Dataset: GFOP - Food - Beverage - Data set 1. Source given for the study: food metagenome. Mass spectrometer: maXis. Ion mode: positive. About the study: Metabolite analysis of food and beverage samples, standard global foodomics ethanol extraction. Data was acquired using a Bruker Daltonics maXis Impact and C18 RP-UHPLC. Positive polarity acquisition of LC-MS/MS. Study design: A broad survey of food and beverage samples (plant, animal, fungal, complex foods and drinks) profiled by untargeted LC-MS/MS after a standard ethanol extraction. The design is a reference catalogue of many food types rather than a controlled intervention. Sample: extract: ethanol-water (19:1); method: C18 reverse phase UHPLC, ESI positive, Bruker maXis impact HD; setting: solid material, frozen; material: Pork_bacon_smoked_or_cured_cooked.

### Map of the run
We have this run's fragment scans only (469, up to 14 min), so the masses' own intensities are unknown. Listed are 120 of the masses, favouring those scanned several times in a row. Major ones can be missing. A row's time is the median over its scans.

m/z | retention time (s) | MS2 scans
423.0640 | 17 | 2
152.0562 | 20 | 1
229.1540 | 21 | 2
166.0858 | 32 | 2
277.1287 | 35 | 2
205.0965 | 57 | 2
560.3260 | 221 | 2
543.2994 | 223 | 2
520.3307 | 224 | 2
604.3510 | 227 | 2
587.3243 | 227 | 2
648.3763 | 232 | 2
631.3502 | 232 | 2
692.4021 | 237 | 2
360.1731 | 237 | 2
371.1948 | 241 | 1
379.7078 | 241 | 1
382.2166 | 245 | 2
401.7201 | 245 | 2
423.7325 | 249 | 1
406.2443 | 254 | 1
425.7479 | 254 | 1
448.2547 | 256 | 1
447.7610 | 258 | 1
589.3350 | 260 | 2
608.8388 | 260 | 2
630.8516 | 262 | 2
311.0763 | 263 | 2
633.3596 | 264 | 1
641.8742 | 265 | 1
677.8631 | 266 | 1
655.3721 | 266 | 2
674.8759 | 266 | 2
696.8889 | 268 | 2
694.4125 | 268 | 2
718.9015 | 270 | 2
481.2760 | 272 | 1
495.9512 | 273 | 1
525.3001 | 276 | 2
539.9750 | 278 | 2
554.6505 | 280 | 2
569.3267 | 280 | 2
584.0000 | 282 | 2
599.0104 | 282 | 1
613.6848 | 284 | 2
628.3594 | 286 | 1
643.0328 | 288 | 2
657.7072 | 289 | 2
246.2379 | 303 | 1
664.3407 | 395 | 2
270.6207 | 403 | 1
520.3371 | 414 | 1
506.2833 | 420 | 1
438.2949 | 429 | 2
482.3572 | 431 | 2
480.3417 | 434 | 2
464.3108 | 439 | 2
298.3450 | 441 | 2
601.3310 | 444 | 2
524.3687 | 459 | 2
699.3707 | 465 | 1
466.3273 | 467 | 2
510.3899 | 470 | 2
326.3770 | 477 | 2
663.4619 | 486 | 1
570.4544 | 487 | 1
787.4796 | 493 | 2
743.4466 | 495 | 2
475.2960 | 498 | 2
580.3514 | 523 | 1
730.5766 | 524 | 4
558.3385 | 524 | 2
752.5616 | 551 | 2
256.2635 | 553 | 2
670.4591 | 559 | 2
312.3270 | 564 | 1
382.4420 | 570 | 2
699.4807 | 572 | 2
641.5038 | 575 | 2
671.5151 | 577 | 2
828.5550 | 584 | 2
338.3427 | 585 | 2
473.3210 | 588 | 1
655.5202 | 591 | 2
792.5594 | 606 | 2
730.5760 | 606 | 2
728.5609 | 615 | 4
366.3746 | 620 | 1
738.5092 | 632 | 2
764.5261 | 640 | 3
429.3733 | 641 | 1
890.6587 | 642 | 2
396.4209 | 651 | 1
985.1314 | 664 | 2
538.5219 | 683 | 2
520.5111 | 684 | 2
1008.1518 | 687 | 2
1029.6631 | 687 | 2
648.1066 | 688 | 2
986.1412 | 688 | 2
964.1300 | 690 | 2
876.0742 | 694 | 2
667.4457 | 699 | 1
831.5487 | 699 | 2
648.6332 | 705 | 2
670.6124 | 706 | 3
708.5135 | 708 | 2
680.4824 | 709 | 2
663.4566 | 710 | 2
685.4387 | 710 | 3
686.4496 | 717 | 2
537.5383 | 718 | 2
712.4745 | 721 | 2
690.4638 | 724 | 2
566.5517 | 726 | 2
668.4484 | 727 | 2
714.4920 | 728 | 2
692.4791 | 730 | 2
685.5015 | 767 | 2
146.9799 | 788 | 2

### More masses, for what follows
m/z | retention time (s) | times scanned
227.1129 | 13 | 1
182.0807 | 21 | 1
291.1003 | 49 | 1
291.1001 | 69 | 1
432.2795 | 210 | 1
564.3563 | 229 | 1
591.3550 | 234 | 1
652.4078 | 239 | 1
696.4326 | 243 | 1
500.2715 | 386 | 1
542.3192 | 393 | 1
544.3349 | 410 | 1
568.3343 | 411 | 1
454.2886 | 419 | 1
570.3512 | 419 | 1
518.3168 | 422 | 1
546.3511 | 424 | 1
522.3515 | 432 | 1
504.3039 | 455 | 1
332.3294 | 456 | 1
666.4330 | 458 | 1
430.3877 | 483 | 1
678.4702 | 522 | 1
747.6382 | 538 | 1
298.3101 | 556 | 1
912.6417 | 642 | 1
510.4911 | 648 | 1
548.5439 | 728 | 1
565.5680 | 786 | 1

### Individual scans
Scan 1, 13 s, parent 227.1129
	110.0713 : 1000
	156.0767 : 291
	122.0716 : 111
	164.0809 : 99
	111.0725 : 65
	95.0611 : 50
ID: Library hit: Carnosine; C9H14N4O3; [M+H]+; NCCC(O)=NC(Cc1cnc[nH]1)C(=O)O.
Peak formulas, by exact mass:
  95.0611 C5H7N2+ (loss of C4H8N2O3)
  110.0713 C5H8N3+ histidine immonium
  122.0716 C6H8N3+ (loss of C3H7NO3)
  156.0767 C6H10N3O2+ (loss of C3H5NO)
  164.0809 C8H10N3O+ (loss of CH5NO2)

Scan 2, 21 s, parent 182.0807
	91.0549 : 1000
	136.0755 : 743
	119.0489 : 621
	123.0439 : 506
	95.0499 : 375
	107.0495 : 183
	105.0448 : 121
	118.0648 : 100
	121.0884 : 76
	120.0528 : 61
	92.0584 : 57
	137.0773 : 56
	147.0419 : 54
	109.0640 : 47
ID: Level 2: Tyrosine | C9H11NO3 | [M+H]+ | c1cc(CC(N)C(=O)O)ccc1O. (Carboxylic acids and derivatives).
Peak formulas, by exact mass:
  91.0549 C7H7+ benzyl/tropylium
  95.0499 C6H7O+ (piece *c1ccc(O)cc1)
  107.0495 C7H7O+ hydroxybenzyl
  109.0640 C7H9O+ (piece *Cc1ccc(O)cc1)
  118.0648 C8H8N+ (loss of CH2O2 + H2O)
  119.0489 C8H7O+ (loss of CH5NO2)
  123.0439 C7H7O2+ (loss of C2H5NO)
  136.0755 C8H10NO+ tyrosine immonium
  147.0419 C9H7O2+ (loss of H2O + NH3)

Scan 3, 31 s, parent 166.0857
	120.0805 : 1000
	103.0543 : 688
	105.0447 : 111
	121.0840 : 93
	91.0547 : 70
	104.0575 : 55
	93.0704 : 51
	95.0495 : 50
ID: Neutral formula C9H11NO2 ([M+H]+); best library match Phenylalanine, SMILES NC(Cc1ccccc1)C(=O)O.
Peak formulas, by exact mass:
  91.0547 C7H7+ benzyl/tropylium
  93.0704 C7H9+ (piece *Cc1ccccc1)
  95.0495 C6H7O+ (loss of C3H5NO)
  103.0543 C8H7+ (loss of CH5NO2)
  120.0805 C8H10N+ phenylalanine immonium

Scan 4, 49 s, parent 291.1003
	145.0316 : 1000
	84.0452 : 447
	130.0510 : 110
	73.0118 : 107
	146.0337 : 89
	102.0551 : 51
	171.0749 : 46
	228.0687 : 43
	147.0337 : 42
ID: Level 3: C11H18N2O5S | [M+H]+ | Glutamyl-S-allylcysteine or isomer | C=CCSCC(NC(=O)CCC(N)C(=O)O)C(=O)O. Class: Organic acids and derivatives > Carboxylic acids and derivatives.
Peak formulas, by exact mass:
  73.0118 C3H5S+
  84.0452 C4H6NO+
  130.0510 C5H8NO3+ (loss of C6H11NO2S)
  145.0316 C6H9O2S+ (loss of C5H10N2O3)
  228.0687 C10H14NO3S+ (loss of CH5NO2)

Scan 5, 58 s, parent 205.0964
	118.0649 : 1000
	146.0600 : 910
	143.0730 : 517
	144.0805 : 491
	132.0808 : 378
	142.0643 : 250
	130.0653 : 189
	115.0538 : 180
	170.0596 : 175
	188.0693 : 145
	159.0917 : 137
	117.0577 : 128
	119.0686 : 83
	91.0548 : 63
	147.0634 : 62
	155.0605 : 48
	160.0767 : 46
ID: Neutral formula C11H12N2O2 ([M+H]+); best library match Tryptophan, SMILES NC(Cc1c[nH]c2ccccc12)C(=O)O. No standard was run, so an isomer is possible.
Peak formulas, by exact mass:
  91.0548 C7H7+ (loss of C4H6N2O2)
  115.0538 C9H7+ (loss of C2H6N2O2)
  118.0649 C8H8N+ (piece *c1c[nH]c2ccccc12)
  130.0653 C9H8N+ indolylmethyl (quinolinium)
  132.0808 C9H10N+ (piece *Cc1c[nH]c2ccccc12)
  142.0643 C10H8N+ (loss of CH5NO2)
  144.0805 C10H10N+ (loss of CH3NO2)
  146.0600 C9H8NO+ (loss of C2H5NO)
  159.0917 C10H11N2+ tryptophan immonium
  170.0596 C11H8NO+ (loss of H2O + NH3)
  188.0693 C11H10NO2+ (loss of NH3)

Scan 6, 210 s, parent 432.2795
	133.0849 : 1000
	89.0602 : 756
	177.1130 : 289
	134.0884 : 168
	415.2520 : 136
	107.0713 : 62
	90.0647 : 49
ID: [M+NH4]+ of C18H38O10, probably Nonaethylene glycol, OCCOCCOCCOCCOCCOCCOCCOCCOCCO. (p = 0.86). Likely class: Organooxygen compounds.
Peak formulas, by exact mass:
  89.0602 C4H9O2+ (piece *CCOCCO)
  107.0713 C4H11O3+ (piece *OCCOCCO)
  133.0849 C6H13O3+ (piece *CCOCCOCCO)
  415.2520 C18H39O10+ (loss of NH3)
Ranked candidates for C18H38O10 [M+NH4]+:
  Nonaethylene glycol, OCCOCCOCCOCCOCCOCCOCCOCCOCCO: 86%
  other: 14%

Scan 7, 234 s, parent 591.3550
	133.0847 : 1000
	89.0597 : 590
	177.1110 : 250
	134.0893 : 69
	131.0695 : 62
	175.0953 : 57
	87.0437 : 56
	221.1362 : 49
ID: [M+H]+ of HO-PEG13-OH (C26H54O14); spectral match. OCCOCCOCCOCCOCCOCCOCCOCCOCCOCCOCCOCCOCCO Regioisomers cannot be ruled out by MS2.
Peak formulas, by exact mass:
  87.0437 C4H7O2+
  89.0597 C4H9O2+ (piece *CCOCCO)
  131.0695 C6H11O3+
  133.0847 C6H13O3+ (piece *CCOCCOCCO)
  175.0953 C8H15O4+
  221.1362 C10H21O5+ (piece *CCOCCOCCOCCOCCO)

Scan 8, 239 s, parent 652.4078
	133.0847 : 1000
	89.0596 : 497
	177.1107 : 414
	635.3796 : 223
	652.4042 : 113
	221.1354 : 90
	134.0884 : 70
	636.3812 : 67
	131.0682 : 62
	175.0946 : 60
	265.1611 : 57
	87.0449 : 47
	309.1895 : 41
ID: Formula C28H58O15, ion [M+NH4]+. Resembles HO-PEG14-OH (OCCOCCOCCOCCOCCOCCOCCOCCOCCOCCOCCOCCOCCOCCO) but not peak for peak; possibly an isomer.
Peak formulas, by exact mass:
  87.0449 C4H7O2+
  89.0596 C4H9O2+
  131.0682 C6H11O3+
  133.0847 C6H13O3+
  175.0946 C8H15O4+
  221.1354 C10H21O5+
  652.4042 precursor

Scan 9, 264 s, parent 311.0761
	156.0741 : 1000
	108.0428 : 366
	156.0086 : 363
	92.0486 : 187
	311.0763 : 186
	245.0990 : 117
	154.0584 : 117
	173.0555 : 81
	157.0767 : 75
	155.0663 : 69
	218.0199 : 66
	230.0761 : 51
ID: [M+H]+ of C12H14N4O4S, probably Sulfadimethoxine, COc1cc(NS(=O)(=O)c2ccc(N)cc2)nc(OC)n1. Much of the strong signal is not assigned to this ion.

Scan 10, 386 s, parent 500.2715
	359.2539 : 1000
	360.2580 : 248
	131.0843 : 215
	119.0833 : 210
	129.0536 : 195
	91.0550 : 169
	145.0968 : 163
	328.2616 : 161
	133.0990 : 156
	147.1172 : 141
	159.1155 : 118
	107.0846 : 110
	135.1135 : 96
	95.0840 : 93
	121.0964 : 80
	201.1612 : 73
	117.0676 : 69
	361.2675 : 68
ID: A weak lead: LPE 20:5, C25H42NO7P, [M+H]+. (p = 0.68).
Peak formulas, by exact mass:
  91.0550 C7H7+
  95.0840 C7H11+
  107.0846 C8H11+
  129.0536 C6H9O3+
  131.0843 C10H11+
  133.0990 C10H13+
  147.1172 C11H15+
  159.1155 C12H15+
  201.1612 C15H21+
  328.2616 C22H34NO+ (loss of C3H9O6P)
  359.2539 C23H35O3+ (loss of C2H8NO4P)

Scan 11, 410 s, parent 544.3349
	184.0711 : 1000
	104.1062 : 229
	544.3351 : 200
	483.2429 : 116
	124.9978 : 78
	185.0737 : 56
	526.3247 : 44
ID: Probably LPC 20:4, C28H50NO7P, as [M+H]+. (p = 0.73).
Peak formulas, by exact mass:
  104.1062 C5H14NO+
  124.9978 C2H6O4P+
  184.0711 C5H15NO4P+
  526.3247 C28H49NO6P+ (loss of H2O)
  544.3351 precursor

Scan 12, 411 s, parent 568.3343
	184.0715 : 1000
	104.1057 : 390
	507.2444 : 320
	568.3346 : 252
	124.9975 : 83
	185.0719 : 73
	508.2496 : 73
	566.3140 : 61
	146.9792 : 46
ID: Probably LPC 22:6, C30H50NO7P, as [M+H]+. (p = 0.80).
Peak formulas, by exact mass:
  104.1057 C5H14NO+
  184.0715 C5H15NO4P+
  568.3346 precursor

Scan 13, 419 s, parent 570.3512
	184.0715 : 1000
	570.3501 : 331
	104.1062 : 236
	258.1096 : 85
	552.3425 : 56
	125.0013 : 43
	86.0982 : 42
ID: Lipid: LPC 22:5 (C30H52NO7P, [M+H]+).
Peak formulas, by exact mass:
  104.1062 C5H14NO+
  125.0013 C2H6O4P+
  184.0715 C5H15NO4P+
  552.3425 C30H51NO6P+ (loss of H2O)
  570.3501 precursor

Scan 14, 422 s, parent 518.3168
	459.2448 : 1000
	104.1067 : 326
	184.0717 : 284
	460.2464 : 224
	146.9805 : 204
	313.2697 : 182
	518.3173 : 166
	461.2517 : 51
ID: [M+Na]+ of LPC 16:0, C24H50NO7P. (p = 0.96).
Peak formulas, by exact mass:
  104.1067 C5H14NO+
  146.9805 C2H5NaO4P+
  313.2697 C19H37O3+
  459.2448 C21H41NaO7P+ (loss of C3H9N)
  518.3173 precursor

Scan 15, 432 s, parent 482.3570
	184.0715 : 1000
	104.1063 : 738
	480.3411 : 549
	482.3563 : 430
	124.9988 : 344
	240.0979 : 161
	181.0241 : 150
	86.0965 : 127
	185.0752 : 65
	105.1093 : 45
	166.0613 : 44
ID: Tentative: LPC O-16:0 (C24H52NO6P, [M+H]+). Class: ether lysophosphatidylcholine.
Peak formulas, by exact mass:
  86.0965 C5H12N+
  104.1063 C5H14NO+
  124.9988 C2H6O4P+
  166.0613 C5H13NO3P+
  184.0715 C5H15NO4P+
  482.3563 precursor

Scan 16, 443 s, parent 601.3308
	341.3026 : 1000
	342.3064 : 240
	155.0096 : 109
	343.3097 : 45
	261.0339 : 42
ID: Probably LPI 18:0, C27H53O12P, as [M+H]+. (p = 0.80).
Peak formulas, by exact mass:
  155.0096 C3H8O5P+
  341.3026 C21H41O3+

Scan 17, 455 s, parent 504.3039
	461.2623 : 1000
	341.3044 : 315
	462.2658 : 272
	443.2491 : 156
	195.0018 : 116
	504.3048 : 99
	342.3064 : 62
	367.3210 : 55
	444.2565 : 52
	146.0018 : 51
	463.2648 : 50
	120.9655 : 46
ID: C23H48NO7P, seen as [M+Na]+: LPE 18:0. The spectrum gives chain length, not branching or attachment site.
Peak formulas, by exact mass:
  195.0018 C3H9NaO6P+
  341.3044 C21H41O3+ (loss of C2H7NNaO4P)
  443.2491 C21H41NaO6P+ (loss of C2H7NO)
  461.2623 C21H43NaO7P+ (loss of C2H5N)
  504.3048 precursor

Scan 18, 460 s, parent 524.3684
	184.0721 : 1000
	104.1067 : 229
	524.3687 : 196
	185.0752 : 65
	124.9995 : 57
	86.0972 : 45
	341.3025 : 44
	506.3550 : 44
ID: Lipid: LPC 18:0 (C26H54NO7P, [M+H]+). The spectrum gives chain length, not branching or attachment site.
Peak formulas, by exact mass:
  86.0972 C5H12N+
  104.1067 C5H14NO+
  124.9995 C2H6O4P+
  184.0721 C5H15NO4P+
  341.3025 C21H41O3+ (loss of C5H14NO4P)
  506.3550 C26H53NO6P+ (loss of H2O)
  524.3687 precursor

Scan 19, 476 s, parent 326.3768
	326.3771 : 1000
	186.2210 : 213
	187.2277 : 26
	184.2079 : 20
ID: Didecyl-dimethylammonium, CCCCCCCCCC[N+](C)(C)CCCCCCCCCC or a close isomer (C22H48N, [M]+). (p = 0.96). Likely class: Organonitrogen compounds.
Peak formulas, by exact mass:
  186.2210 C12H28N+ (loss of C10H20)
  326.3771 precursor

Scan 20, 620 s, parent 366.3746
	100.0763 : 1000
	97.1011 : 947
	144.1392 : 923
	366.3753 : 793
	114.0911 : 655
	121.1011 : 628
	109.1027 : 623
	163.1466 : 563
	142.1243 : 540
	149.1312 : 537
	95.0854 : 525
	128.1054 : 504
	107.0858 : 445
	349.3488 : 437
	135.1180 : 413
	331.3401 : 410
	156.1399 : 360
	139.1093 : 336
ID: A weak lead: FA 24:1 amide, C24H47NO, [M+H]+. (p = 0.68).
Peak formulas, by exact mass:
  95.0854 C7H11+
  97.1011 C7H13+
  100.0763 C5H10NO+
  107.0858 C8H11+
  109.1027 C8H13+
  114.0911 C6H12NO+
  121.1011 C9H13+
  128.1054 C7H14NO+
  135.1180 C10H15+
  144.1392 C8H18NO+
  149.1312 C11H17+
  163.1466 C12H19+
  349.3488 C24H45O+ (loss of NH3)
  366.3753 precursor

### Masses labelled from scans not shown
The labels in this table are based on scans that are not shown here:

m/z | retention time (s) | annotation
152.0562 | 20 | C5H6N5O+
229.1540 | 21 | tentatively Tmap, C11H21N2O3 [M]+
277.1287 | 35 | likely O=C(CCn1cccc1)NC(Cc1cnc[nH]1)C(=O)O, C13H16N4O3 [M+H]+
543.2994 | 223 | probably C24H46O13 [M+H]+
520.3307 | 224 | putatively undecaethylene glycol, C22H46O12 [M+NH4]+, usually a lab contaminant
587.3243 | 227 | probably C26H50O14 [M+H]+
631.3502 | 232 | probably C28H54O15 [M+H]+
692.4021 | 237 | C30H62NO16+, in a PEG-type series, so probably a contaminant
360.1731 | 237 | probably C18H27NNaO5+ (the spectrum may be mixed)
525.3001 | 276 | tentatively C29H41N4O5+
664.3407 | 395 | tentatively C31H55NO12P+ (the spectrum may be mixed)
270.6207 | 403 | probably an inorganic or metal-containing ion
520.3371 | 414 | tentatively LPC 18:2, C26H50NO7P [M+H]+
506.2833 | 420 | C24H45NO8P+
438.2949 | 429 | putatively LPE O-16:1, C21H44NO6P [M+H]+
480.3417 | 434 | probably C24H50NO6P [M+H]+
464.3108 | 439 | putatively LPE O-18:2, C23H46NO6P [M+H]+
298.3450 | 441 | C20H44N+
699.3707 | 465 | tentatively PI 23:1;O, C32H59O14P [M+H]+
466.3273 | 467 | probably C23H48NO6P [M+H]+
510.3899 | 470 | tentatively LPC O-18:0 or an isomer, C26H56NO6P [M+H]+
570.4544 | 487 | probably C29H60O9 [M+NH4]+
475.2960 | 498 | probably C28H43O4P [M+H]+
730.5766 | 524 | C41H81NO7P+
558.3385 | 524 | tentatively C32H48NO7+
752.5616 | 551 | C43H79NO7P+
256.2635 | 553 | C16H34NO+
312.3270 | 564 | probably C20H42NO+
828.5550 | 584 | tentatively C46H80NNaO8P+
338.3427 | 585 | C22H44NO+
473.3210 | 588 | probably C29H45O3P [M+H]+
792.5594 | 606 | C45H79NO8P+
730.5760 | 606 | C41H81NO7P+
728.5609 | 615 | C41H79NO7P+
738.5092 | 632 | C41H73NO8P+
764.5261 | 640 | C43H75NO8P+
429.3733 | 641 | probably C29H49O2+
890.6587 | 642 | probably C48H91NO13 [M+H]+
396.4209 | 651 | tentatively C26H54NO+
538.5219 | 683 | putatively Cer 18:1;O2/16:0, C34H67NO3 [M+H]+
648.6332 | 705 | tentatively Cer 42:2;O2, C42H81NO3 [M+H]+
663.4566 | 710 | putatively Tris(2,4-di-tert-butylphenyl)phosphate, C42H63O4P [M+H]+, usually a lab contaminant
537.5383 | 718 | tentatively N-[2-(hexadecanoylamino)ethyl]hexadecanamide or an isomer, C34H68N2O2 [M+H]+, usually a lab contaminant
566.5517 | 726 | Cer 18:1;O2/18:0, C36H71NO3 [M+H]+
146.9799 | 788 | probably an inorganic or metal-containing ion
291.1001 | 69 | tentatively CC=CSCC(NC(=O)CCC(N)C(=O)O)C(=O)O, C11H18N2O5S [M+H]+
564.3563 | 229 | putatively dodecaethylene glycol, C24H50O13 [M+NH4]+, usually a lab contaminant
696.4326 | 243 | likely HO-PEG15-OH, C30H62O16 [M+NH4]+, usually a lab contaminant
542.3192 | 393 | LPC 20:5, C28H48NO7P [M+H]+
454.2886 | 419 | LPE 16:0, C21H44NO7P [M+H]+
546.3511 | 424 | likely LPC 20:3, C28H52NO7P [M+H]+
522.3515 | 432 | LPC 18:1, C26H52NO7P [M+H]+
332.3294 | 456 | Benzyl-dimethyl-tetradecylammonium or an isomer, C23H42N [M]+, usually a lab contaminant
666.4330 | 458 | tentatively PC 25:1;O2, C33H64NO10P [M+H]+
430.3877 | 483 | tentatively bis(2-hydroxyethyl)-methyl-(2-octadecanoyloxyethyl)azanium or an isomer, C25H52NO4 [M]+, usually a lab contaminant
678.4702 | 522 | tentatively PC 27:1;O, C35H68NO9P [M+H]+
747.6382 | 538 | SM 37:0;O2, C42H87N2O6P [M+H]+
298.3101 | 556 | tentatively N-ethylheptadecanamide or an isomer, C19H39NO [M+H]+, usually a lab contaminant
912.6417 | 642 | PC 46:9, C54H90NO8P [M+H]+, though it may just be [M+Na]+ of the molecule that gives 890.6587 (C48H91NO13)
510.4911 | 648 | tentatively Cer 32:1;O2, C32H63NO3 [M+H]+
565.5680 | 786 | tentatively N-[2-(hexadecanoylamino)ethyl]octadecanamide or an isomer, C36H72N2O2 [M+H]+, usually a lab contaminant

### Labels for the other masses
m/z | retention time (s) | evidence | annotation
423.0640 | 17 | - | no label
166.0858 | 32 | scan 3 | putatively Phenylalanine, C9H11NO2 [M+H]+
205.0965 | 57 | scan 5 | putatively Tryptophan, C11H12N2O2 [M+H]+
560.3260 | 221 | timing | probably [M+NH4]+ of the molecule that gives 543.2994 (C24H46O13)
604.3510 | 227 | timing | probably [M+NH4]+ of the molecule that gives 587.3243 (C26H50O14)
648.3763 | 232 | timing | probably [M+NH4]+ of the molecule that gives 631.3502 (C28H54O15)
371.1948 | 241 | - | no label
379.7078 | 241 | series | likely an ethoxylated polymer, one of a series with steps of C2H4O
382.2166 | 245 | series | likely an ethoxylated polymer, one of a series with steps of C2H4O
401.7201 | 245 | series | likely an ethoxylated polymer, one of a series with steps of C2H4O
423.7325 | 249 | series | likely an ethoxylated polymer, one of a series with steps of C2H4O
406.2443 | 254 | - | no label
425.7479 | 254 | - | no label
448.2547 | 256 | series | likely an ethoxylated polymer, one of a series with steps of C2H4O
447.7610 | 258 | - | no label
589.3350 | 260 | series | likely an ethoxylated polymer, one of a series with steps of C2H4O
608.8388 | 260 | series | likely an ethoxylated polymer, one of a series with steps of C2H4O
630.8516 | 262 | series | likely an ethoxylated polymer, one of a series with steps of C2H4O
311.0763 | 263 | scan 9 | likely Sulfadimethoxine, C12H14N4O4S [M+H]+ (the spectrum may be mixed), often an added standard
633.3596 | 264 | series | likely an ethoxylated polymer, one of a series with steps of C2H4O
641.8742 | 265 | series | likely an ethoxylated polymer, one of a series with steps of C2H4O
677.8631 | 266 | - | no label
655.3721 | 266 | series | likely an ethoxylated polymer, one of a series with steps of C2H4O
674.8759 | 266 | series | likely an ethoxylated polymer, one of a series with steps of C2H4O
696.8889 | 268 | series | likely an ethoxylated polymer, one of a series with steps of C2H4O
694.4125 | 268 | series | likely an ethoxylated polymer, one of a series with steps of C2H4O
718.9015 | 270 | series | likely an ethoxylated polymer, one of a series with steps of C2H4O
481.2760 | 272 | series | likely an ethoxylated polymer, one of a series with steps of C2H4O
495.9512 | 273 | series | likely an ethoxylated polymer, one of a series with steps of C2H4O
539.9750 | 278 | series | likely an ethoxylated polymer, one of a series with steps of C2H4O
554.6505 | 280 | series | likely an ethoxylated polymer, one of a series with steps of C2H4O
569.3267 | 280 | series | likely an ethoxylated polymer, one of a series with steps of C2H4O
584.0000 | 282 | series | likely an ethoxylated polymer, one of a series with steps of C2H4O
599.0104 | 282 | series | likely an ethoxylated polymer, one of a series with steps of C2H4O
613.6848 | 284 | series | likely an ethoxylated polymer, one of a series with steps of C2H4O
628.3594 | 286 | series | likely an ethoxylated polymer, one of a series with steps of C2H4O
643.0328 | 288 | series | likely an ethoxylated polymer, one of a series with steps of C2H4O
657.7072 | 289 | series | likely an ethoxylated polymer, one of a series with steps of C2H4O
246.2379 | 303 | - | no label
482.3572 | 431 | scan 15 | tentatively LPC O-16:0 or an isomer, C24H52NO6P [M+H]+
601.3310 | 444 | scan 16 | likely LPI 18:0, C27H53O12P [M+H]+
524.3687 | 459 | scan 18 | LPC 18:0, C26H54NO7P [M+H]+
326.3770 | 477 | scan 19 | Didecyl-dimethylammonium or an isomer, C22H48N [M]+, usually a lab contaminant
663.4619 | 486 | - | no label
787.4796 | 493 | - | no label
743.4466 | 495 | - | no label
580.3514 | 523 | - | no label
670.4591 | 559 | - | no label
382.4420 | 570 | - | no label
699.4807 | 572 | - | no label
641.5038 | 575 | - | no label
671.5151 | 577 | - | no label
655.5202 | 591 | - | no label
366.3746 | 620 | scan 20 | tentatively FA 24:1 amide, C24H47NO [M+H]+, usually a lab contaminant
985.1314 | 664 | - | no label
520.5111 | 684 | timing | probably [M+H-H2O]+ of the molecule that gives 538.5219 (putatively Cer 18:1;O2/16:0)
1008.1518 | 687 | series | likely an ethoxylated polymer, one of a series with steps of C2H4O
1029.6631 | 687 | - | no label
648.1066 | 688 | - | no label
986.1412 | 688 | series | likely an ethoxylated polymer, one of a series with steps of C2H4O
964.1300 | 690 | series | likely an ethoxylated polymer, one of a series with steps of C2H4O
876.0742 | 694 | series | likely an ethoxylated polymer, one of a series with steps of C2H4O
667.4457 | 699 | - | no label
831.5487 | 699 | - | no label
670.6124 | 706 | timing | probably [M+Na]+ of the molecule that gives 648.6332 (tentatively Cer 42:2;O2)
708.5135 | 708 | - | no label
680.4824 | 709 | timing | probably [M+NH4]+ of the molecule that gives 663.4566 (putatively Tris(2,4-di-tert-butylphenyl)phosphate), usually a lab contaminant
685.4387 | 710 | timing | probably [M+Na]+ of the molecule that gives 663.4566 (putatively Tris(2,4-di-tert-butylphenyl)phosphate), usually a lab contaminant
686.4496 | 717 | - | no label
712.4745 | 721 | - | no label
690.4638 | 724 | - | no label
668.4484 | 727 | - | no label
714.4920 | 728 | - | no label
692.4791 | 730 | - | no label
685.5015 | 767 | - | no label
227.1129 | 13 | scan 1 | putatively Carnosine, C9H14N4O3 [M+H]+
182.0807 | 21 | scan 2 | putatively Tyrosine, C9H11NO3 [M+H]+
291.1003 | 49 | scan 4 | tentatively Glutamyl-S-allylcysteine or an isomer, C11H18N2O5S [M+H]+
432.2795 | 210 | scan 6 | likely Nonaethylene glycol, C18H38O10 [M+NH4]+, usually a lab contaminant
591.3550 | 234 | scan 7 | putatively HO-PEG13-OH, C26H54O14 [M+H]+, usually a lab contaminant
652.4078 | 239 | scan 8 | tentatively HO-PEG14-OH or an isomer, C28H58O15 [M+NH4]+, usually a lab contaminant
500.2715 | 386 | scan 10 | tentatively LPE 20:5, C25H42NO7P [M+H]+
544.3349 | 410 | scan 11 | likely LPC 20:4, C28H50NO7P [M+H]+
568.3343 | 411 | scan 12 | likely LPC 22:6, C30H50NO7P [M+H]+
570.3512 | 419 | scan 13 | LPC 22:5, C30H52NO7P [M+H]+
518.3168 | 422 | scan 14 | LPC 16:0, C24H50NO7P [M+Na]+
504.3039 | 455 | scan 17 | putatively LPE 18:0, C23H48NO7P [M+Na]+
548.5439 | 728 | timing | probably [M+H-H2O]+ of the molecule that gives 566.5517 (Cer 18:1;O2/18:0)

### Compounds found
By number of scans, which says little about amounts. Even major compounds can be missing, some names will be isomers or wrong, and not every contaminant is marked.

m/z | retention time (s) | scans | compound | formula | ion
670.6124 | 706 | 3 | tentatively Cer 42:2;O2 | C42H81NO3 | probably [M+Na]+
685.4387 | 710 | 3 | putatively Tris(2,4-di-tert-butylphenyl)phosphate, usually a lab contaminant | C42H63O4P | probably [M+Na]+
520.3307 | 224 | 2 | putatively undecaethylene glycol, usually a lab contaminant | C22H46O12 | [M+NH4]+
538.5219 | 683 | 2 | putatively Cer 18:1;O2/16:0 | C34H67NO3 | [M+H]+
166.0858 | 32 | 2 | putatively Phenylalanine | C9H11NO2 | [M+H]+
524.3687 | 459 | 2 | LPC 18:0 | C26H54NO7P | [M+H]+
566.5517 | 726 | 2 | Cer 18:1;O2/18:0 | C36H71NO3 | [M+H]+
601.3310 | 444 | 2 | likely LPI 18:0 | C27H53O12P | [M+H]+
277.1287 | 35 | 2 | likely O=C(CCn1cccc1)NC(Cc1cnc[nH]1)C(=O)O | C13H16N4O3 | [M+H]+
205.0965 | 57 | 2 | putatively Tryptophan | C11H12N2O2 | [M+H]+
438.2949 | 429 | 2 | putatively LPE O-16:1 | C21H44NO6P | [M+H]+
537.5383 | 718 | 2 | tentatively N-[2-(hexadecanoylamino)ethyl]hexadecanamide or an isomer, usually a lab contaminant | C34H68N2O2 | [M+H]+
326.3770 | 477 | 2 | Didecyl-dimethylammonium or an isomer, usually a lab contaminant | C22H48N | [M]+
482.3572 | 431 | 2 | tentatively LPC O-16:0 or an isomer | C24H52NO6P | [M+H]+
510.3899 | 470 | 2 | tentatively LPC O-18:0 or an isomer | C26H56NO6P | [M+H]+
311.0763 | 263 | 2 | likely Sulfadimethoxine (the spectrum may be mixed), often an added standard | C12H14N4O4S | [M+H]+
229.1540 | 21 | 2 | tentatively Tmap | C11H21N2O3 | [M]+
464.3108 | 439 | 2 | putatively LPE O-18:2 | C23H46NO6P | [M+H]+
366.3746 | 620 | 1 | tentatively FA 24:1 amide, usually a lab contaminant | C24H47NO | [M+H]+
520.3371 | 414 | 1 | tentatively LPC 18:2 | C26H50NO7P | [M+H]+
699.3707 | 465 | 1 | tentatively PI 23:1;O | C32H59O14P | [M+H]+
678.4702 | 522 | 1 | tentatively PC 27:1;O | C35H68NO9P | [M+H]+
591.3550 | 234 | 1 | putatively HO-PEG13-OH, usually a lab contaminant | C26H54O14 | [M+H]+
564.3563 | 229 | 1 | putatively dodecaethylene glycol, usually a lab contaminant | C24H50O13 | [M+NH4]+
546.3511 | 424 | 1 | likely LPC 20:3 | C28H52NO7P | [M+H]+
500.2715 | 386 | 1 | tentatively LPE 20:5 | C25H42NO7P | [M+H]+
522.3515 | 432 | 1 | LPC 18:1 | C26H52NO7P | [M+H]+
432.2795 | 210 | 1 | likely Nonaethylene glycol, usually a lab contaminant | C18H38O10 | [M+NH4]+
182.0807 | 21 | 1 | putatively Tyrosine | C9H11NO3 | [M+H]+
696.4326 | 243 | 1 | likely HO-PEG15-OH, usually a lab contaminant | C30H62O16 | [M+NH4]+
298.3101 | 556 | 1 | tentatively N-ethylheptadecanamide or an isomer, usually a lab contaminant | C19H39NO | [M+H]+
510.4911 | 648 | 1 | tentatively Cer 32:1;O2 | C32H63NO3 | [M+H]+
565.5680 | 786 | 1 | tentatively N-[2-(hexadecanoylamino)ethyl]octadecanamide or an isomer, usually a lab contaminant | C36H72N2O2 | [M+H]+
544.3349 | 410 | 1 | likely LPC 20:4 | C28H50NO7P | [M+H]+
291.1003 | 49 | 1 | tentatively Glutamyl-S-allylcysteine or an isomer | C11H18N2O5S | [M+H]+
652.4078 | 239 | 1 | tentatively HO-PEG14-OH or an isomer, usually a lab contaminant | C28H58O15 | [M+NH4]+
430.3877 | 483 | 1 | tentatively bis(2-hydroxyethyl)-methyl-(2-octadecanoyloxyethyl)azanium or an isomer, usually a lab contaminant | C25H52NO4 | [M]+
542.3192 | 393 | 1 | LPC 20:5 | C28H48NO7P | [M+H]+
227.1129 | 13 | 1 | putatively Carnosine | C9H14N4O3 | [M+H]+
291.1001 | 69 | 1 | tentatively CC=CSCC(NC(=O)CCC(N)C(=O)O)C(=O)O | C11H18N2O5S | [M+H]+
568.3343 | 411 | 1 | likely LPC 22:6 | C30H50NO7P | [M+H]+
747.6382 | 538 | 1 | SM 37:0;O2 | C42H87N2O6P | [M+H]+
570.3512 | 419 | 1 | LPC 22:5 | C30H52NO7P | [M+H]+
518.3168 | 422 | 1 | LPC 16:0 | C24H50NO7P | [M+Na]+
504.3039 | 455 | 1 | putatively LPE 18:0 | C23H48NO7P | [M+Na]+
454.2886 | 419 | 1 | LPE 16:0 | C21H44NO7P | [M+H]+
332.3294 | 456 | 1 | Benzyl-dimethyl-tetradecylammonium or an isomer, usually a lab contaminant | C23H42N | [M]+
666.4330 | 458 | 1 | tentatively PC 25:1;O2 | C33H64NO10P | [M+H]+